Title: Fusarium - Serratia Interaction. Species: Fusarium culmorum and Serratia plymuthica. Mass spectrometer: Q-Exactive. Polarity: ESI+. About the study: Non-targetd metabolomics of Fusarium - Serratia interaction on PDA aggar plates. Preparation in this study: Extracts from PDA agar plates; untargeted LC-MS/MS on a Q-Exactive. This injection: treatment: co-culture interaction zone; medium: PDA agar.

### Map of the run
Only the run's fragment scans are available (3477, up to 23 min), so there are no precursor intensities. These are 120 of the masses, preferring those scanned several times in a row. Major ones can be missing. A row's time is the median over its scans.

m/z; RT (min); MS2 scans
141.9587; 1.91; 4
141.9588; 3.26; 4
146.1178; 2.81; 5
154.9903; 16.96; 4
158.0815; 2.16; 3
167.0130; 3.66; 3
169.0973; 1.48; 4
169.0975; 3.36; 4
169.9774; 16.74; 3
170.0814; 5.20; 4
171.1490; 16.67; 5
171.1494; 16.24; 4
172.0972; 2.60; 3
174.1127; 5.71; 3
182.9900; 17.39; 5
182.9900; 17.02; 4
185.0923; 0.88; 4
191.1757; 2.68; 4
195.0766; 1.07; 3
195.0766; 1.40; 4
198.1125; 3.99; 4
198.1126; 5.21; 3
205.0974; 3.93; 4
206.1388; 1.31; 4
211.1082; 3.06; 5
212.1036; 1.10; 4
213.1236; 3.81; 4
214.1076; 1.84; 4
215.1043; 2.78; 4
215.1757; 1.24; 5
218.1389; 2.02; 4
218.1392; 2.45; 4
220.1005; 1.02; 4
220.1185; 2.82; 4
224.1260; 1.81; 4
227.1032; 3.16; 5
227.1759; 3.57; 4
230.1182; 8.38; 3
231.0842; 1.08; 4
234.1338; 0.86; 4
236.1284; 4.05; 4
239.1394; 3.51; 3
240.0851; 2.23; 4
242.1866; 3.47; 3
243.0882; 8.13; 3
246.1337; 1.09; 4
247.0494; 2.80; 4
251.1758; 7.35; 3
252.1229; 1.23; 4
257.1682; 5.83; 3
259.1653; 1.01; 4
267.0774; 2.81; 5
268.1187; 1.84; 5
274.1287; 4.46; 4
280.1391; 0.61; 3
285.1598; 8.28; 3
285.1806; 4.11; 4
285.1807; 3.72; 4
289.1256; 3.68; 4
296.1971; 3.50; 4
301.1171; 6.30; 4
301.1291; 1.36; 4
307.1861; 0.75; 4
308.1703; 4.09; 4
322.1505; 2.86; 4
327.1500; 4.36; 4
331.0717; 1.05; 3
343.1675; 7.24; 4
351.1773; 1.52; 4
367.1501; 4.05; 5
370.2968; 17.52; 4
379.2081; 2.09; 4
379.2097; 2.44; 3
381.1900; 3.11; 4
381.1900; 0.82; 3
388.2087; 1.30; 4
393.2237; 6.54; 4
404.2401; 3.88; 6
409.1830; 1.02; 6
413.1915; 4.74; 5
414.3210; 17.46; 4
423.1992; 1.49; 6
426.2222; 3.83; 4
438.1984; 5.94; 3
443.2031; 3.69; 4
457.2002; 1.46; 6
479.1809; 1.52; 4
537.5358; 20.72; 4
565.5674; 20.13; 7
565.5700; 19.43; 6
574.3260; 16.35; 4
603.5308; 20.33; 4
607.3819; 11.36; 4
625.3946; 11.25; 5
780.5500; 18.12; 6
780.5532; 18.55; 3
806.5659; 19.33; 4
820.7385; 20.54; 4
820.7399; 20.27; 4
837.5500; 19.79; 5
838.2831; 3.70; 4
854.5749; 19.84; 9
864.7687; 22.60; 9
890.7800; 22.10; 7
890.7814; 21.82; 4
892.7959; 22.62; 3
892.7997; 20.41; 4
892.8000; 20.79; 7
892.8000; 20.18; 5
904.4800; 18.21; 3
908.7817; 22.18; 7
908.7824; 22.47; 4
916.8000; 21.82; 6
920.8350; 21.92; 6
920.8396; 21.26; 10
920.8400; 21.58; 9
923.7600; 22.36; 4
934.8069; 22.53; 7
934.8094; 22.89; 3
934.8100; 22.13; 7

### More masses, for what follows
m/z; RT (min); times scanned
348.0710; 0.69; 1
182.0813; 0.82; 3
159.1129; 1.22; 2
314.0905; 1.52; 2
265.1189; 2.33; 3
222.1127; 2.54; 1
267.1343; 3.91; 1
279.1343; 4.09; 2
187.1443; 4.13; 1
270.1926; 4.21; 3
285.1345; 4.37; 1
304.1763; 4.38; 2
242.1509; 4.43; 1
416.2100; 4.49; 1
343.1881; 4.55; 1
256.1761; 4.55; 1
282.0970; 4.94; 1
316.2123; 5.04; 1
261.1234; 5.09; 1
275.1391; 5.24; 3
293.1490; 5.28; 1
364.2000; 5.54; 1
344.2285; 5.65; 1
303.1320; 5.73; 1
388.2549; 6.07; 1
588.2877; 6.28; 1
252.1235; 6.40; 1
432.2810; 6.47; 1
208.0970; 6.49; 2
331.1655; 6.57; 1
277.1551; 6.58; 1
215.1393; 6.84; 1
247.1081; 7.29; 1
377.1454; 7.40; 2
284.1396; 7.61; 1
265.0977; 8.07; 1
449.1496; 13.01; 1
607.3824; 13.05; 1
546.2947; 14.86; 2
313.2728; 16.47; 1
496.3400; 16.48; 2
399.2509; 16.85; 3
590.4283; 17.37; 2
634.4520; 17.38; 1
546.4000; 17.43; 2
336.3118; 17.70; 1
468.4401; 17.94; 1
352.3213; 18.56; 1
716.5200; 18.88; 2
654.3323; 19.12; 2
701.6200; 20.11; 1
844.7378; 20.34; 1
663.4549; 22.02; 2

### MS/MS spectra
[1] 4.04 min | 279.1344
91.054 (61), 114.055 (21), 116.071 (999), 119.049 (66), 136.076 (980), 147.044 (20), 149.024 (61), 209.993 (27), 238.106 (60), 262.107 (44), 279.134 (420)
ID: tyrosyl-proline, C14H18N2O4, [M+H]+, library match (level 2). SMILES O=C(C(N)Cc1ccc(O)cc1)N1CCCC1C(=O)O Stereochemistry is not determined.
Peak assignments:
279.134 precursor
262.107 C14H16NO4+ loss of NH3
147.044 C9H7O2+
136.076 C8H10NO+ tyrosine immonium
119.049 C8H7O+
116.071 C5H10NO2+
114.055 C5H8NO2+
91.054 C7H7+ benzyl/tropylium

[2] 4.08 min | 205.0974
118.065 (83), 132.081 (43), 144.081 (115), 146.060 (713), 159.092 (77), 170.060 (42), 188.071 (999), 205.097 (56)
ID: Putatively Tryptophan (C11H12N2O2, [M+H]+): NC(Cc1c[nH]c2ccccc12)C(=O)O Alternative with the same formula: O=C(O)CNCc1c[nH]c2ccccc12.
Peak assignments:
205.097 precursor
188.071 C11H10NO2+ loss of NH3
170.060 C11H8NO+ loss of H2O + NH3
159.092 C10H11N2+ loss of CH2O2
146.060 C9H8NO+ loss of C2H5NO
144.081 C10H10N+ loss of CH3NO2
132.081 C9H10N+ loss of C2H3NO2
118.065 C8H8N+ loss of C3H5NO2

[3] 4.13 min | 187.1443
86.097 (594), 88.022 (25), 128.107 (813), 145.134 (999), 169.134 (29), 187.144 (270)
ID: [M+H]+ of C9H18N2O2: N-(5-acetamidopentyl)acetamide, CC(=O)NCCCCCNC(C)=O.
Ranked candidates for C9H18N2O2 [M+H]+:
100% N-(5-acetamidopentyl)acetamide, CC(=O)NCCCCCNC(C)=O
0% none of these
Peak assignments:
187.144 precursor
145.134 C7H17N2O+ loss of C2H2O
128.107 C7H14NO+ loss of C2H5NO
86.097 C5H12N+

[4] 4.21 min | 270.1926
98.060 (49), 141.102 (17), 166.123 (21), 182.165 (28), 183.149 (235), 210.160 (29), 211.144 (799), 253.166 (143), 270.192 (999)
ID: [M+H]+ of C12H23N5O2; a weak lead is cyclo(L-Leu-Arg), CC(C)CC1NC(=O)C(CCCNC(=N)N)NC1=O or something close to it.
Ranked candidates for C12H23N5O2 [M+H]+:
36% cyclo(L-Leu-Arg), CC(C)CC1NC(=O)C(CCCNC(=N)N)NC1=O
8% CCC(C)C1NC(=O)C(CCCNC(=N)N)NC1=O (in silico)
56% none of these
Peak assignments:
270.192 precursor
253.166 C12H21N4O2+ loss of NH3
211.144 C11H19N2O2+ loss of CH5N3
183.149 C10H19N2O+ loss of C2H5N3O
98.060 C5H8NO+

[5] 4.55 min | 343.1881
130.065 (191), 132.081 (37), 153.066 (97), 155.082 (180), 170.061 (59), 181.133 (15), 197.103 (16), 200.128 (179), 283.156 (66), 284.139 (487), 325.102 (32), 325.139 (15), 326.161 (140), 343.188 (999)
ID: [M+H]+ of C17H22N6O2; a weak lead is NC(N)=NCCCC1NC(=O)C(Cc2c[nH]c3ccccc23)NC1=O or something close to it.
Peak assignments:
343.188 precursor
326.161 C17H20N5O2+ loss of NH3
284.139 C16H18N3O2+ loss of CH5N3
283.156 C16H19N4O+ loss of CH4N2O
170.061 C11H8NO+
155.082 C7H11N2O2+
153.066 C7H9N2O2+
132.081 C9H10N+
130.065 C9H8N+

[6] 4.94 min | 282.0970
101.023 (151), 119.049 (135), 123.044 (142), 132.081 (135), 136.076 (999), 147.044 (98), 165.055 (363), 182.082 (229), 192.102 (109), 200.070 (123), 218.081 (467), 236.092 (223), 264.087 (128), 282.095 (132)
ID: [M+H]+ of C13H15NO6, probably O=C(O)CCC(=O)NC(Cc1ccc(O)cc1)C(=O)O.
Ranked candidates for C13H15NO6 [M+H]+:
73% O=C(O)CCC(=O)NC(Cc1ccc(O)cc1)C(=O)O
27% none of these
Peak assignments:
282.095 precursor
264.087 C13H14NO5+ loss of H2O
236.092 C12H14NO4+ loss of CH2O2
218.081 C12H12NO3+ loss of CH2O2 + H2O
200.070 C12H10NO2+
192.102 C11H14NO2+ loss of C2H2O4
182.082 C9H12NO3+
165.055 C9H9O3+
147.044 C9H7O2+
136.076 C8H10NO+ tyrosine immonium
132.081 C9H10N+
123.044 C7H7O2+
119.049 C8H7O+
101.023 C4H5O3+

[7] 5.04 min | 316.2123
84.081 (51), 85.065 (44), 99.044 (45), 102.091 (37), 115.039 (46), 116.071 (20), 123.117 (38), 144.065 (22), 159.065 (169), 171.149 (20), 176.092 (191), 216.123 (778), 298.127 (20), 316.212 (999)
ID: Tentatively COC(=O)CCC(=O)OCCN1C(C)(C)CC(O)CC1(C)C (C16H29NO5, [M+H]+).
Ranked candidates for C16H29NO5 [M+H]+:
66% COC(=O)CCC(=O)OCCN1C(C)(C)CC(O)CC1(C)C
6% C=C(CC(=O)OC)OOCCN1C(C)(C)CC(O)CC1(C)C
3% COC(=O)CCC(=O)OCCN1C(C)(C)CCC(O)C1(C)C
25% none of these
Peak assignments:
316.212 precursor
216.123 C10H18NO4+
176.092 C7H14NO4+
159.065 C7H11O4+
123.117 C9H15+
115.039 C5H7O3+
102.091 C5H12NO+
99.044 C5H7O2+
85.065 C5H9O+
84.081 C5H10N+

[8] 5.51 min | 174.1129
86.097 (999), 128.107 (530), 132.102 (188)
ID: [M+H]+ of C8H15NO3; a weak lead is N-acetyl-l-leucine, CC(=O)NC(CC(C)C)C(=O)O or something close to it. Likely class: Carboxylic acids and derivatives.
Peak assignments:
132.102 C6H14NO2+ loss of C2H2O
128.107 C7H14NO+ loss of CH2O2
86.097 C5H12N+ loss of C3H4O3

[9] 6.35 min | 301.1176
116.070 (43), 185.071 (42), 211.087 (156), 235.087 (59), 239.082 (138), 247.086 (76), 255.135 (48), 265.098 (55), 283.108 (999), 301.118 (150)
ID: Tentatively 3,4,5-trihydroxy-1-(9H-pyrido[3,4-b]indol-1-yl)pentan-1-one, O=C(CC(O)C(O)CO)c1nccc2c1[nH]c1ccccc12 (C16H16N2O4, [M+H]+).
Ranked candidates for C16H16N2O4 [M+H]+:
64% 3,4,5-trihydroxy-1-(9H-pyrido[3,4-b]indol-1-yl)pentan-1-one, O=C(CC(O)C(O)CO)c1nccc2c1[nH]c1ccccc12
3% 3,4,5-trihydroxy-2-(9H-pyrido[3,4-b]indol-1-yl)pentanal, O=CC(c1nccc2c1[nH]c1ccccc12)C(O)C(O)CO
33% none of these
Peak assignments:
301.118 precursor
283.108 C16H15N2O3+ loss of H2O
265.098 C16H13N2O2+ loss of 2 H2O
247.086 C16H11N2O+ loss of 3 H2O
239.082 C14H11N2O2+ loss of C2H6O2
235.087 C15H11N2O+
211.087 C13H11N2O+ loss of C3H6O3
185.071 C11H9N2O+
116.070 C5H10NO2+

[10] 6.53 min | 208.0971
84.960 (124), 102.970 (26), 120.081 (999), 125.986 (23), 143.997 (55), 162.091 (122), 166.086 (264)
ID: Level 2: N-acetylphenylalanine | C11H13NO3 | [M+H]+ | CC(=O)NC(Cc1ccccc1)C(=O)O.
Peak assignments:
166.086 C9H12NO2+ loss of C2H2O
162.091 C10H12NO+ loss of CH2O2
120.081 C8H10N+ phenylalanine immonium

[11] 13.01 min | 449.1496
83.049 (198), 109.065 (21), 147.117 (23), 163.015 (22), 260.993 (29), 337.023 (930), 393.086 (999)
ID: Tentatively CC(C)(C)c1ccc(OP2(=O)OCC3(COP(=O)(O)OC3)CO2)c(C(C)(C)C)c1 (C19H30O8P2, [M+H]+).
Ranked candidates for C19H30O8P2 [M+H]+:
51% CC(C)(C)c1ccc(OP2(=O)OCC3(COP(=O)(O)OC3)CO2)c(C(C)(C)C)c1
49% none of these
Peak assignments:
393.086 C15H23O8P2+ loss of C4H8
337.023 C11H15O8P2+
83.049 C5H7O+

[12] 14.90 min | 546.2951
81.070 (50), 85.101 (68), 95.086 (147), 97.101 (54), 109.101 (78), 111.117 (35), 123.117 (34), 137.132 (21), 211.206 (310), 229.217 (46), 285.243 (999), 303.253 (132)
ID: Tentatively the lipid SQMG 14:0 (C23H44O11S, [M+NH4]+).
Peak assignments:
303.253 C17H35O4+
285.243 C17H33O3+
229.217 C14H29O2+
211.206 C14H27O+
109.101 C8H13+
97.101 C7H13+
95.086 C7H11+
85.101 C6H13+
81.070 C6H9+

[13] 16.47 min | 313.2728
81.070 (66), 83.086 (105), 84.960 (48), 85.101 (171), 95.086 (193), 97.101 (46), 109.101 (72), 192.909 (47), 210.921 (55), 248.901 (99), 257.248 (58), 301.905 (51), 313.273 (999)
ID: Likely the lipid MG 16:0 (C19H38O4, [M+H-H2O]+).
Peak assignments:
313.273 precursor
257.248 C16H33O2+ loss of C3H4O
109.101 C8H13+
97.101 C7H13+
95.086 C7H11+
85.101 C6H13+
83.086 C6H11+
81.070 C6H9+

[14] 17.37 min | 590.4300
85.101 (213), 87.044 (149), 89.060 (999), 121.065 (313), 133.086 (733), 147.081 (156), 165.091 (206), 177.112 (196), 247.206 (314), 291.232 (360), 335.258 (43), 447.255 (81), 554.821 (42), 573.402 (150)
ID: [M+NH4]+ of C31H56O9; a weak lead is CCCCCCCCCc1ccc(OCCOCCOCCOCCOCCOCCOCCOCCO)cc1 or something close to it.
Ranked candidates for C31H56O9 [M+NH4]+:
30% CCCCCCCCCc1ccc(OCCOCCOCCOCCOCCOCCOCCOCCO)cc1
20% CCCCCCC(C)(C)c1ccc(OCCOCCOCCOCCOCCOCCOCCOCCO)cc1
50% none of these
Peak assignments:
573.402 C31H57O9+ loss of NH3
291.232 C19H31O2+
247.206 C17H27O+
165.091 C10H13O2+
147.081 C10H11O+
121.065 C8H9O+
87.044 C4H7O2+
85.101 C6H13+

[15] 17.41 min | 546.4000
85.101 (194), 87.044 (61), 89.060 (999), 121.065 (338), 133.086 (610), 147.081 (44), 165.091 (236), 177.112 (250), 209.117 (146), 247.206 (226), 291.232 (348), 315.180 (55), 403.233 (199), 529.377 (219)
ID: [M+NH4]+ of C29H52O8; a weak lead is CCCCCCCCCc1ccc(OCCOCCOCCOCCOCCOCCOCCO)cc1 or something close to it.
Ranked candidates for C29H52O8 [M+NH4]+:
22% CCCCCCCCCc1ccc(OCCOCCOCCOCCOCCOCCOCCO)cc1
18% CCCCCCC(C)(C)c1ccc(OCCOCCOCCOCCOCCOCCOCCO)cc1
60% none of these
Peak assignments:
529.377 C29H53O8+ loss of NH3
403.233 C20H35O8+
315.180 C16H27O6+
291.232 C19H31O2+
247.206 C17H27O+
209.117 C12H17O3+
165.091 C10H13O2+
147.081 C10H11O+
121.065 C8H9O+
87.044 C4H7O2+
85.101 C6H13+

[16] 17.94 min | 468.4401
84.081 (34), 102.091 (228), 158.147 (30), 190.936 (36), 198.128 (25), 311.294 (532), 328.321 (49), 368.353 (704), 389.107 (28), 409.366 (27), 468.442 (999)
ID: [M+H]+ of C29H57NO3; a weak lead is CCCCCCCCCCCCCCCCCC(=O)OCCN1C(C)(C)CC(O)CC1(C)C or something close to it.
Peak assignments:
468.442 precursor
368.353 C23H46NO2+
328.321 C20H42NO2+
311.294 C20H39O2+
102.091 C5H12NO+
84.081 C5H10N+

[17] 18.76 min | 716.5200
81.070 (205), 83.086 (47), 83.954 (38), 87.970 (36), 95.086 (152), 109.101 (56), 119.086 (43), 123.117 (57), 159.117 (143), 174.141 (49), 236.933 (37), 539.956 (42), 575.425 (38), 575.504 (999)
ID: Lipid: PE 34:2 (C39H74NO8P, [M+H]+). Sum composition; the individual chains are not resolved.
Peak assignments:
575.504 C37H67O4+
159.117 C12H15+
123.117 C9H15+
119.086 C9H11+
109.101 C8H13+
95.086 C7H11+
83.086 C6H11+
81.070 C6H9+

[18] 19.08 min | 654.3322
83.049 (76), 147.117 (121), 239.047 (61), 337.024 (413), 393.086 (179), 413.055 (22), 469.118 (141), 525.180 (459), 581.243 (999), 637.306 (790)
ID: Tentatively CC(C)(C)c1ccc(OP2(=O)OCC3(CO2)COP(=O)(Oc2ccc(C(C)(C)C)cc2C(C)(C)C)OC3)c(C(C)(C)C)c1 (C33H50O8P2, [M+NH4]+).
Ranked candidates for C33H50O8P2 [M+NH4]+:
66% CC(C)(C)c1ccc(OP2(=O)OCC3(CO2)COP(=O)(Oc2ccc(C(C)(C)C)cc2C(C)(C)C)OC3)c(C(C)(C)C)c1
34% none of these
Peak assignments:
637.306 C33H51O8P2+ loss of NH3
581.243 C29H43O8P2+ loss of C4H11N
525.180 C25H35O8P2+
469.118 C21H27O8P2+
393.086 C15H23O8P2+
337.024 C11H15O8P2+
239.047 C11H12O4P+
147.117 C11H15+
83.049 C5H7O+

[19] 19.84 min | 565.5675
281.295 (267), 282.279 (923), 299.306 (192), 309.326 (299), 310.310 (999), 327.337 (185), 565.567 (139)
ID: [M+H]+ of C36H72N2O2; a weak lead is N-[2-(hexadecanoylamino)ethyl]octadecanamide, CCCCCCCCCCCCCCCCCC(=O)NCCNC(=O)CCCCCCCCCCCCCCC or something close to it.
Peak assignments:
565.567 precursor
327.337 C20H43N2O+
310.310 C20H40NO+
309.326 C20H41N2+
299.306 C18H39N2O+
282.279 C18H36NO+
281.295 C18H37N2+

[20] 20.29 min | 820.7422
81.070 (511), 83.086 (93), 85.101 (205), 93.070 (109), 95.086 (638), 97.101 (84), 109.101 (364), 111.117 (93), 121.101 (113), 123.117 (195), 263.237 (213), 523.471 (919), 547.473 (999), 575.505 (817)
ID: Level 3: TG 48:2 | C51H94O6 | [M+NH4]+. Only the total of carbons and double bonds is known.
Peak assignments:
575.505 C37H67O4+
547.473 C35H63O4+
523.471 C33H63O4+
263.237 C18H31O+
123.117 C9H15+
121.101 C9H13+
111.117 C8H15+
109.101 C8H13+
97.101 C7H13+
95.086 C7H11+
93.070 C7H9+
85.101 C6H13+
83.086 C6H11+
81.070 C6H9+

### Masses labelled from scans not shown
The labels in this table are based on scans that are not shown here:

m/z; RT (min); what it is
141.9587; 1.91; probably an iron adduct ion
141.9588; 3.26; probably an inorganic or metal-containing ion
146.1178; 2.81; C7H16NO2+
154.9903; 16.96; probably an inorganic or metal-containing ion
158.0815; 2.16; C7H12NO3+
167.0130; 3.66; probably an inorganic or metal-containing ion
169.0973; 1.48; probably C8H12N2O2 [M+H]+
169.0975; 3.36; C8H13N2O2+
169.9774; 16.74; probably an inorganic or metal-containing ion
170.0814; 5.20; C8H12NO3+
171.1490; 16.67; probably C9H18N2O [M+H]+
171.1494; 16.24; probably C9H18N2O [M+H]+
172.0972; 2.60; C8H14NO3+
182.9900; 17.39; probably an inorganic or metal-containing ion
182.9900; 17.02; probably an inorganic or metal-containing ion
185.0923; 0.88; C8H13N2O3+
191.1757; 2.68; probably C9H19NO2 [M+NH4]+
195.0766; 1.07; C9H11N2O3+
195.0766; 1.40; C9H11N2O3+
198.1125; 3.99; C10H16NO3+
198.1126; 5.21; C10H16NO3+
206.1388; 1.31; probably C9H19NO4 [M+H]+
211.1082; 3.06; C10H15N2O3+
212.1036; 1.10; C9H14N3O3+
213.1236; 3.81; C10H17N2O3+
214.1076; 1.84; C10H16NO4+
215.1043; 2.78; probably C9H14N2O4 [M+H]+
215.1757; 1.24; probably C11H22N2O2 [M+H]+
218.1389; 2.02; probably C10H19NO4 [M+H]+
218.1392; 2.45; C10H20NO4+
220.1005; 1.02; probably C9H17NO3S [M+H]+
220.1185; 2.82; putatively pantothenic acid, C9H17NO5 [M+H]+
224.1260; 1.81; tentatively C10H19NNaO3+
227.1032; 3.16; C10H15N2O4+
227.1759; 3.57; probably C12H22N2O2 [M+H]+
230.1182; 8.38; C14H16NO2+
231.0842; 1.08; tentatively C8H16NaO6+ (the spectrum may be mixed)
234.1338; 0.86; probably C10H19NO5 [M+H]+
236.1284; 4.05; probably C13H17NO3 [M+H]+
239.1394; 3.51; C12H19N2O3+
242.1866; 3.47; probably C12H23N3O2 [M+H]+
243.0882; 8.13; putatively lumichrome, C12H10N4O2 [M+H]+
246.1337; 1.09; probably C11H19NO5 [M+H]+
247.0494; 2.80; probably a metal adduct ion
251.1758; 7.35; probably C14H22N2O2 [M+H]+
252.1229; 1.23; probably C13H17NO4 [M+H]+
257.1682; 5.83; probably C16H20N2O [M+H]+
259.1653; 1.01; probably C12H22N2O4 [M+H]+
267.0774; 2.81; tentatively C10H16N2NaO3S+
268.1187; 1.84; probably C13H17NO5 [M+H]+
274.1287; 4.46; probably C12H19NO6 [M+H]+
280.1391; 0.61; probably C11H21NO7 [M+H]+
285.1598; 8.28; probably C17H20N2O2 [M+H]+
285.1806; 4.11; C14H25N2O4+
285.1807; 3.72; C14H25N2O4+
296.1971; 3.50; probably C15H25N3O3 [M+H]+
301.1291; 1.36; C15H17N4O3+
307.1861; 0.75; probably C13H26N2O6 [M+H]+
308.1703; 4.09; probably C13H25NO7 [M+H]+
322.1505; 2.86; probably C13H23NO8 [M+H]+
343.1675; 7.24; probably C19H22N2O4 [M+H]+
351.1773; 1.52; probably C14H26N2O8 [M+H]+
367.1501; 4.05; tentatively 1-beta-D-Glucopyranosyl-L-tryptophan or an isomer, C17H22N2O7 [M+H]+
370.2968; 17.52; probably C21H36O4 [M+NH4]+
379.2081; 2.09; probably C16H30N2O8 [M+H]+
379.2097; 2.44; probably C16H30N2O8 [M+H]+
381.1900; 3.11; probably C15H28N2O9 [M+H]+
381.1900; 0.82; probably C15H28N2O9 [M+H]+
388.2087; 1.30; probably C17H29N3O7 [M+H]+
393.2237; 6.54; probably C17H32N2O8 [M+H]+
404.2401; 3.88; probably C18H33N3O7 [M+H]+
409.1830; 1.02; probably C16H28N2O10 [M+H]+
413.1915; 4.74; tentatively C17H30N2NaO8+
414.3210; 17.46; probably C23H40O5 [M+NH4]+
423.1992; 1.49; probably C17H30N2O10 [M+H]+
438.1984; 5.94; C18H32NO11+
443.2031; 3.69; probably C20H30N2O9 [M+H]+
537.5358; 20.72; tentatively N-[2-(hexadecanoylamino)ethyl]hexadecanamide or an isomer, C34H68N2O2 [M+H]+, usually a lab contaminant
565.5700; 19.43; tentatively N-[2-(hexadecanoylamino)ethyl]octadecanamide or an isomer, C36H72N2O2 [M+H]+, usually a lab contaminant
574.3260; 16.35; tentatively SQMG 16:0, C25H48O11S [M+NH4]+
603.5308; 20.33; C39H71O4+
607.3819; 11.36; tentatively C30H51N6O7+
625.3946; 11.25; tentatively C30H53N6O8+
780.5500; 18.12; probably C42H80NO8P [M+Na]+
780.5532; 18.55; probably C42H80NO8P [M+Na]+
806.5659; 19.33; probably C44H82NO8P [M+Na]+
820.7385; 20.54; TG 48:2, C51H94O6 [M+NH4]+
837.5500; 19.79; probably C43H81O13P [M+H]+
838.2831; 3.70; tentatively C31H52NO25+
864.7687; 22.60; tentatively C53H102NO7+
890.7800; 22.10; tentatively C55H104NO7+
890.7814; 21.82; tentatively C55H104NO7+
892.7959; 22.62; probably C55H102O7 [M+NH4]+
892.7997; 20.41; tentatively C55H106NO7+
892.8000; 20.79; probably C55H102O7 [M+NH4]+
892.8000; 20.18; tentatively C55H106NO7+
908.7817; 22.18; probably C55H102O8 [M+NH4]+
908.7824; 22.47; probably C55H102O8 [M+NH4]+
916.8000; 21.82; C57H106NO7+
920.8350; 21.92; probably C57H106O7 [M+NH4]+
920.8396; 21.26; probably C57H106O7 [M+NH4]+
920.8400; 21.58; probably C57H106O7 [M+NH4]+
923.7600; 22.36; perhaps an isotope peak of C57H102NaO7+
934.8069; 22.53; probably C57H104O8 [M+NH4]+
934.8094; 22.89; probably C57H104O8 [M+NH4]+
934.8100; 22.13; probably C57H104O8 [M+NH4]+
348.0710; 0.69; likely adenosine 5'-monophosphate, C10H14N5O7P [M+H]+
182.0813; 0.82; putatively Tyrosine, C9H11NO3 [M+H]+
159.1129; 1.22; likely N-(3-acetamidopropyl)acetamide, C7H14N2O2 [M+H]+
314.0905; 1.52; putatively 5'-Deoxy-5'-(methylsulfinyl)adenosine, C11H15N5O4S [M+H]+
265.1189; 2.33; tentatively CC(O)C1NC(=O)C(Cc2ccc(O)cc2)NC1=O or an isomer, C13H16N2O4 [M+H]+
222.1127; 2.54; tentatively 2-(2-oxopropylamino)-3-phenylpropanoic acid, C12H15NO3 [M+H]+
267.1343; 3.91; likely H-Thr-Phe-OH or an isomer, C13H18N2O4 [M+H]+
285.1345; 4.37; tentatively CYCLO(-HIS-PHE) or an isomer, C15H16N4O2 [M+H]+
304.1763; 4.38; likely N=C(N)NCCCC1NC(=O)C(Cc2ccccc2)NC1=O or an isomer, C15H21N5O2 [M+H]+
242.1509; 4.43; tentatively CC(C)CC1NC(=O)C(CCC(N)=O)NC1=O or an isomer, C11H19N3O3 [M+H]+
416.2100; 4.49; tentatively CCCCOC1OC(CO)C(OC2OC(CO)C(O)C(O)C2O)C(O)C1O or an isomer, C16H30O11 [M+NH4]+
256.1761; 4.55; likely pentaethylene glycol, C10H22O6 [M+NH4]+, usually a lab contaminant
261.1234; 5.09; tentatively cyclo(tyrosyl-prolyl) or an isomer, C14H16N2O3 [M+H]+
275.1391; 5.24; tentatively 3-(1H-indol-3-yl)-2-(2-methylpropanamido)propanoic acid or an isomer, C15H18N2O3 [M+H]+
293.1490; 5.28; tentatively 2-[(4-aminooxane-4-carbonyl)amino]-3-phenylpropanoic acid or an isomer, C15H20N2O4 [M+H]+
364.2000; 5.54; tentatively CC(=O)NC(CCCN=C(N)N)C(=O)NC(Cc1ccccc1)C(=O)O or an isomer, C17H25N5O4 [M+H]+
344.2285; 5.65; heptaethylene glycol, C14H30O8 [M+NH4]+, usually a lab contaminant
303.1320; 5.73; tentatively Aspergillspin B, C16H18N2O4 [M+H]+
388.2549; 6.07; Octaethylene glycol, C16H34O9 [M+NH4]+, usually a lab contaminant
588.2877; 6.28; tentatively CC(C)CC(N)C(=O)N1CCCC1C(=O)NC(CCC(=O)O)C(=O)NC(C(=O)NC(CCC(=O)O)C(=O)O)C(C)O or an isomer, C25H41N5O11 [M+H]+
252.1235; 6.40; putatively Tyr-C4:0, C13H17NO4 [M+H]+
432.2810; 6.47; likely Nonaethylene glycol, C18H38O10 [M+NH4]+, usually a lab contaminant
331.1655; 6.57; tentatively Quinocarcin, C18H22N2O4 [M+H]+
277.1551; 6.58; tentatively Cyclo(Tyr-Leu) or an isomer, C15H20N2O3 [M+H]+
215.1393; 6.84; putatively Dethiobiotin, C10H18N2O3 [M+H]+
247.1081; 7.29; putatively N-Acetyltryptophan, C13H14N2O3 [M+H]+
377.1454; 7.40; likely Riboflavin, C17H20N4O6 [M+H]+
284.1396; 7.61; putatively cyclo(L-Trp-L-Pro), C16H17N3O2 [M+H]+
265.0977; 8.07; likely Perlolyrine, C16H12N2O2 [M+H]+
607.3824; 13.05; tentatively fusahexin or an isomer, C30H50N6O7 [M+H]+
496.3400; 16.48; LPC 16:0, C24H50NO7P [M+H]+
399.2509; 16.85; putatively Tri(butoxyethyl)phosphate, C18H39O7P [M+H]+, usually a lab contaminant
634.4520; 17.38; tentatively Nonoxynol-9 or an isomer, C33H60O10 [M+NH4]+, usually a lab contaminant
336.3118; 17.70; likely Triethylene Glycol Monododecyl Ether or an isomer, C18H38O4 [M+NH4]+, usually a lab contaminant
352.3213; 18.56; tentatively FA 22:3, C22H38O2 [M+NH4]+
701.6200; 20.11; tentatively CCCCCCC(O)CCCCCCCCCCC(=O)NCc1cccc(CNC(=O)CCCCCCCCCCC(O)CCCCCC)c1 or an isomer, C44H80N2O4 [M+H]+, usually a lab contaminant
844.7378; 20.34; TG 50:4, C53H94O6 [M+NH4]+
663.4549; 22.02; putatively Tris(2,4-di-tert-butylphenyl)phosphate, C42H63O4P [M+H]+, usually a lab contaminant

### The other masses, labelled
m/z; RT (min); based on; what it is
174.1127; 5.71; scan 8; tentatively N-acetyl-l-leucine or an isomer, C8H15NO3 [M+H]+
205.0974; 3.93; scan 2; putatively Tryptophan or an isomer, C11H12N2O2 [M+H]+
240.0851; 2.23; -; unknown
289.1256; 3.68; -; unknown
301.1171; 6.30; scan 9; tentatively 3,4,5-trihydroxy-1-(9H-pyrido[3,4-b]indol-1-yl)pentan-1-one, C16H16N2O4 [M+H]+
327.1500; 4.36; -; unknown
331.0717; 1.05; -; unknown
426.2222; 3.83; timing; probably [M+Na]+ of the molecule that gives 404.2401 (C18H33N3O7)
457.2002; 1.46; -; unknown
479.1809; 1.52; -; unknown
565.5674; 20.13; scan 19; tentatively N-[2-(hexadecanoylamino)ethyl]octadecanamide or an isomer, C36H72N2O2 [M+H]+, usually a lab contaminant
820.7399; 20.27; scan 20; TG 48:2, C51H94O6 [M+NH4]+
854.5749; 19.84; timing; probably [M+NH4]+ of the molecule that gives 837.5500 (C43H81O13P)
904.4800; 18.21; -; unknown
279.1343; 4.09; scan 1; putatively tyrosyl-proline, C14H18N2O4 [M+H]+
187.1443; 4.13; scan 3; N-(5-acetamidopentyl)acetamide, C9H18N2O2 [M+H]+
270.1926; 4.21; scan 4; tentatively cyclo(L-Leu-Arg) or an isomer, C12H23N5O2 [M+H]+
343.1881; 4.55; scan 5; tentatively NC(N)=NCCCC1NC(=O)C(Cc2c[nH]c3ccccc23)NC1=O or an isomer, C17H22N6O2 [M+H]+
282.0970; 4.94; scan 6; likely O=C(O)CCC(=O)NC(Cc1ccc(O)cc1)C(=O)O, C13H15NO6 [M+H]+
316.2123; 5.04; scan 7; tentatively COC(=O)CCC(=O)OCCN1C(C)(C)CC(O)CC1(C)C, C16H29NO5 [M+H]+, usually a lab contaminant
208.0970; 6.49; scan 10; putatively N-acetylphenylalanine, C11H13NO3 [M+H]+
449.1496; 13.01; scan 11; tentatively CC(C)(C)c1ccc(OP2(=O)OCC3(COP(=O)(O)OC3)CO2)c(C(C)(C)C)c1, C19H30O8P2 [M+H]+, usually a lab contaminant
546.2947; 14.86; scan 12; tentatively SQMG 14:0, C23H44O11S [M+NH4]+
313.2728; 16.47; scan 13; likely MG 16:0, C19H38O4 [M+H-H2O]+
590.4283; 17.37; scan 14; tentatively CCCCCCCCCc1ccc(OCCOCCOCCOCCOCCOCCOCCOCCO)cc1 or an isomer, C31H56O9 [M+NH4]+, usually a lab contaminant
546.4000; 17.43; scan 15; tentatively CCCCCCCCCc1ccc(OCCOCCOCCOCCOCCOCCOCCO)cc1 or an isomer, C29H52O8 [M+NH4]+, usually a lab contaminant
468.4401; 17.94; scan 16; tentatively CCCCCCCCCCCCCCCCCC(=O)OCCN1C(C)(C)CC(O)CC1(C)C or an isomer, C29H57NO3 [M+H]+, usually a lab contaminant
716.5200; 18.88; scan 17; PE 34:2, C39H74NO8P [M+H]+
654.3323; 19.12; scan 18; tentatively CC(C)(C)c1ccc(OP2(=O)OCC3(CO2)COP(=O)(Oc2ccc(C(C)(C)C)cc2C(C)(C)C)OC3)c(C(C)(C)C)c1, C33H50O8P2 [M+NH4]+, usually a lab contaminant

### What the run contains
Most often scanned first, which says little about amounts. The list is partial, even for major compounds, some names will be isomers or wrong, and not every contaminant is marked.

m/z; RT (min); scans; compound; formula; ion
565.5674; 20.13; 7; tentatively N-[2-(hexadecanoylamino)ethyl]octadecanamide or an isomer, usually a lab contaminant; C36H72N2O2; [M+H]+
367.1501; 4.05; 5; tentatively 1-beta-D-Glucopyranosyl-L-tryptophan or an isomer; C17H22N2O7; [M+H]+
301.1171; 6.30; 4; tentatively 3,4,5-trihydroxy-1-(9H-pyrido[3,4-b]indol-1-yl)pentan-1-one; C16H16N2O4; [M+H]+
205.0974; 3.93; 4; putatively Tryptophan or an isomer; C11H12N2O2; [M+H]+
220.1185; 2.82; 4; putatively pantothenic acid; C9H17NO5; [M+H]+
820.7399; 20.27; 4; TG 48:2; C51H94O6; [M+NH4]+
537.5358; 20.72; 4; tentatively N-[2-(hexadecanoylamino)ethyl]hexadecanamide or an isomer, usually a lab contaminant; C34H68N2O2; [M+H]+
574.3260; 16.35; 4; tentatively SQMG 16:0; C25H48O11S; [M+NH4]+
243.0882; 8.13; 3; putatively lumichrome; C12H10N4O2; [M+H]+
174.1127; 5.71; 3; tentatively N-acetyl-l-leucine or an isomer; C8H15NO3; [M+H]+
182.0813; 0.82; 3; putatively Tyrosine; C9H11NO3; [M+H]+
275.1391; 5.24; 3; tentatively 3-(1H-indol-3-yl)-2-(2-methylpropanamido)propanoic acid or an isomer; C15H18N2O3; [M+H]+
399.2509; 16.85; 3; putatively Tri(butoxyethyl)phosphate, usually a lab contaminant; C18H39O7P; [M+H]+
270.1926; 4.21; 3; tentatively cyclo(L-Leu-Arg) or an isomer; C12H23N5O2; [M+H]+
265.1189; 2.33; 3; tentatively CC(O)C1NC(=O)C(Cc2ccc(O)cc2)NC1=O or an isomer; C13H16N2O4; [M+H]+
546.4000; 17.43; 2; tentatively CCCCCCCCCc1ccc(OCCOCCOCCOCCOCCOCCOCCO)cc1 or an isomer, usually a lab contaminant; C29H52O8; [M+NH4]+
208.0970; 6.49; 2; putatively N-acetylphenylalanine; C11H13NO3; [M+H]+
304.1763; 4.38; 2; likely N=C(N)NCCCC1NC(=O)C(Cc2ccccc2)NC1=O or an isomer; C15H21N5O2; [M+H]+
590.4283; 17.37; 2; tentatively CCCCCCCCCc1ccc(OCCOCCOCCOCCOCCOCCOCCOCCO)cc1 or an isomer, usually a lab contaminant; C31H56O9; [M+NH4]+
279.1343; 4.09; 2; putatively tyrosyl-proline; C14H18N2O4; [M+H]+
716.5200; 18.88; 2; PE 34:2; C39H74NO8P; [M+H]+
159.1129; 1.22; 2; likely N-(3-acetamidopropyl)acetamide; C7H14N2O2; [M+H]+
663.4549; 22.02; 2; putatively Tris(2,4-di-tert-butylphenyl)phosphate, usually a lab contaminant; C42H63O4P; [M+H]+
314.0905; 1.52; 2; putatively 5'-Deoxy-5'-(methylsulfinyl)adenosine; C11H15N5O4S; [M+H]+
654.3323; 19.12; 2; tentatively CC(C)(C)c1ccc(OP2(=O)OCC3(CO2)COP(=O)(Oc2ccc(C(C)(C)C)cc2C(C)(C)C)OC3)c(C(C)(C)C)c1, usually a lab contaminant; C33H50O8P2; [M+NH4]+
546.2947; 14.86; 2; tentatively SQMG 14:0; C23H44O11S; [M+NH4]+
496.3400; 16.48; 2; LPC 16:0; C24H50NO7P; [M+H]+
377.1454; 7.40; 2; likely Riboflavin; C17H20N4O6; [M+H]+
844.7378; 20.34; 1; TG 50:4; C53H94O6; [M+NH4]+
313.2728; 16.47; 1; likely MG 16:0; C19H38O4; [M+H-H2O]+
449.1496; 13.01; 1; tentatively CC(C)(C)c1ccc(OP2(=O)OCC3(COP(=O)(O)OC3)CO2)c(C(C)(C)C)c1, usually a lab contaminant; C19H30O8P2; [M+H]+
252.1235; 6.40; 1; putatively Tyr-C4:0; C13H17NO4; [M+H]+
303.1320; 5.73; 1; tentatively Aspergillspin B; C16H18N2O4; [M+H]+
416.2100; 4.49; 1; tentatively CCCCOC1OC(CO)C(OC2OC(CO)C(O)C(O)C2O)C(O)C1O or an isomer; C16H30O11; [M+NH4]+
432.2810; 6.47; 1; likely Nonaethylene glycol, usually a lab contaminant; C18H38O10; [M+NH4]+
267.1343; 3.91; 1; likely H-Thr-Phe-OH or an isomer; C13H18N2O4; [M+H]+
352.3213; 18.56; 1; tentatively FA 22:3; C22H38O2; [M+NH4]+
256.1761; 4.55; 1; likely pentaethylene glycol, usually a lab contaminant; C10H22O6; [M+NH4]+
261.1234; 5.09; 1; tentatively cyclo(tyrosyl-prolyl) or an isomer; C14H16N2O3; [M+H]+
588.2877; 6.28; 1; tentatively CC(C)CC(N)C(=O)N1CCCC1C(=O)NC(CCC(=O)O)C(=O)NC(C(=O)NC(CCC(=O)O)C(=O)O)C(C)O or an isomer; C25H41N5O11; [M+H]+
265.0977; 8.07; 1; likely Perlolyrine; C16H12N2O2; [M+H]+
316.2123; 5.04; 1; tentatively COC(=O)CCC(=O)OCCN1C(C)(C)CC(O)CC1(C)C, usually a lab contaminant; C16H29NO5; [M+H]+
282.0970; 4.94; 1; likely O=C(O)CCC(=O)NC(Cc1ccc(O)cc1)C(=O)O; C13H15NO6; [M+H]+
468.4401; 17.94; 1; tentatively CCCCCCCCCCCCCCCCCC(=O)OCCN1C(C)(C)CC(O)CC1(C)C or an isomer, usually a lab contaminant; C29H57NO3; [M+H]+
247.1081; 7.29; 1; putatively N-Acetyltryptophan; C13H14N2O3; [M+H]+
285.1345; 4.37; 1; tentatively CYCLO(-HIS-PHE) or an isomer; C15H16N4O2; [M+H]+
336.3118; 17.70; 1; likely Triethylene Glycol Monododecyl Ether or an isomer, usually a lab contaminant; C18H38O4; [M+NH4]+
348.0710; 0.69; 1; likely adenosine 5'-monophosphate; C10H14N5O7P; [M+H]+
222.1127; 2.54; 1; tentatively 2-(2-oxopropylamino)-3-phenylpropanoic acid; C12H15NO3; [M+H]+
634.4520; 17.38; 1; tentatively Nonoxynol-9 or an isomer, usually a lab contaminant; C33H60O10; [M+NH4]+
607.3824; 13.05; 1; tentatively fusahexin or an isomer; C30H50N6O7; [M+H]+
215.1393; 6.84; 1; putatively Dethiobiotin; C10H18N2O3; [M+H]+
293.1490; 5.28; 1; tentatively 2-[(4-aminooxane-4-carbonyl)amino]-3-phenylpropanoic acid or an isomer; C15H20N2O4; [M+H]+
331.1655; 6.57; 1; tentatively Quinocarcin; C18H22N2O4; [M+H]+
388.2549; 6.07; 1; Octaethylene glycol, usually a lab contaminant; C16H34O9; [M+NH4]+
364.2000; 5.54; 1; tentatively CC(=O)NC(CCCN=C(N)N)C(=O)NC(Cc1ccccc1)C(=O)O or an isomer; C17H25N5O4; [M+H]+
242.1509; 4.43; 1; tentatively CC(C)CC1NC(=O)C(CCC(N)=O)NC1=O or an isomer; C11H19N3O3; [M+H]+
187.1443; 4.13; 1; N-(5-acetamidopentyl)acetamide; C9H18N2O2; [M+H]+
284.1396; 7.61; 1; putatively cyclo(L-Trp-L-Pro); C16H17N3O2; [M+H]+
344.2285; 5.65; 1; heptaethylene glycol, usually a lab contaminant; C14H30O8; [M+NH4]+
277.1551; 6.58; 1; tentatively Cyclo(Tyr-Leu) or an isomer; C15H20N2O3; [M+H]+
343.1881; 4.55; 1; tentatively NC(N)=NCCCC1NC(=O)C(Cc2c[nH]c3ccccc23)NC1=O or an isomer; C17H22N6O2; [M+H]+
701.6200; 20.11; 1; tentatively CCCCCCC(O)CCCCCCCCCCC(=O)NCc1cccc(CNC(=O)CCCCCCCCCCC(O)CCCCCC)c1 or an isomer, usually a lab contaminant; C44H80N2O4; [M+H]+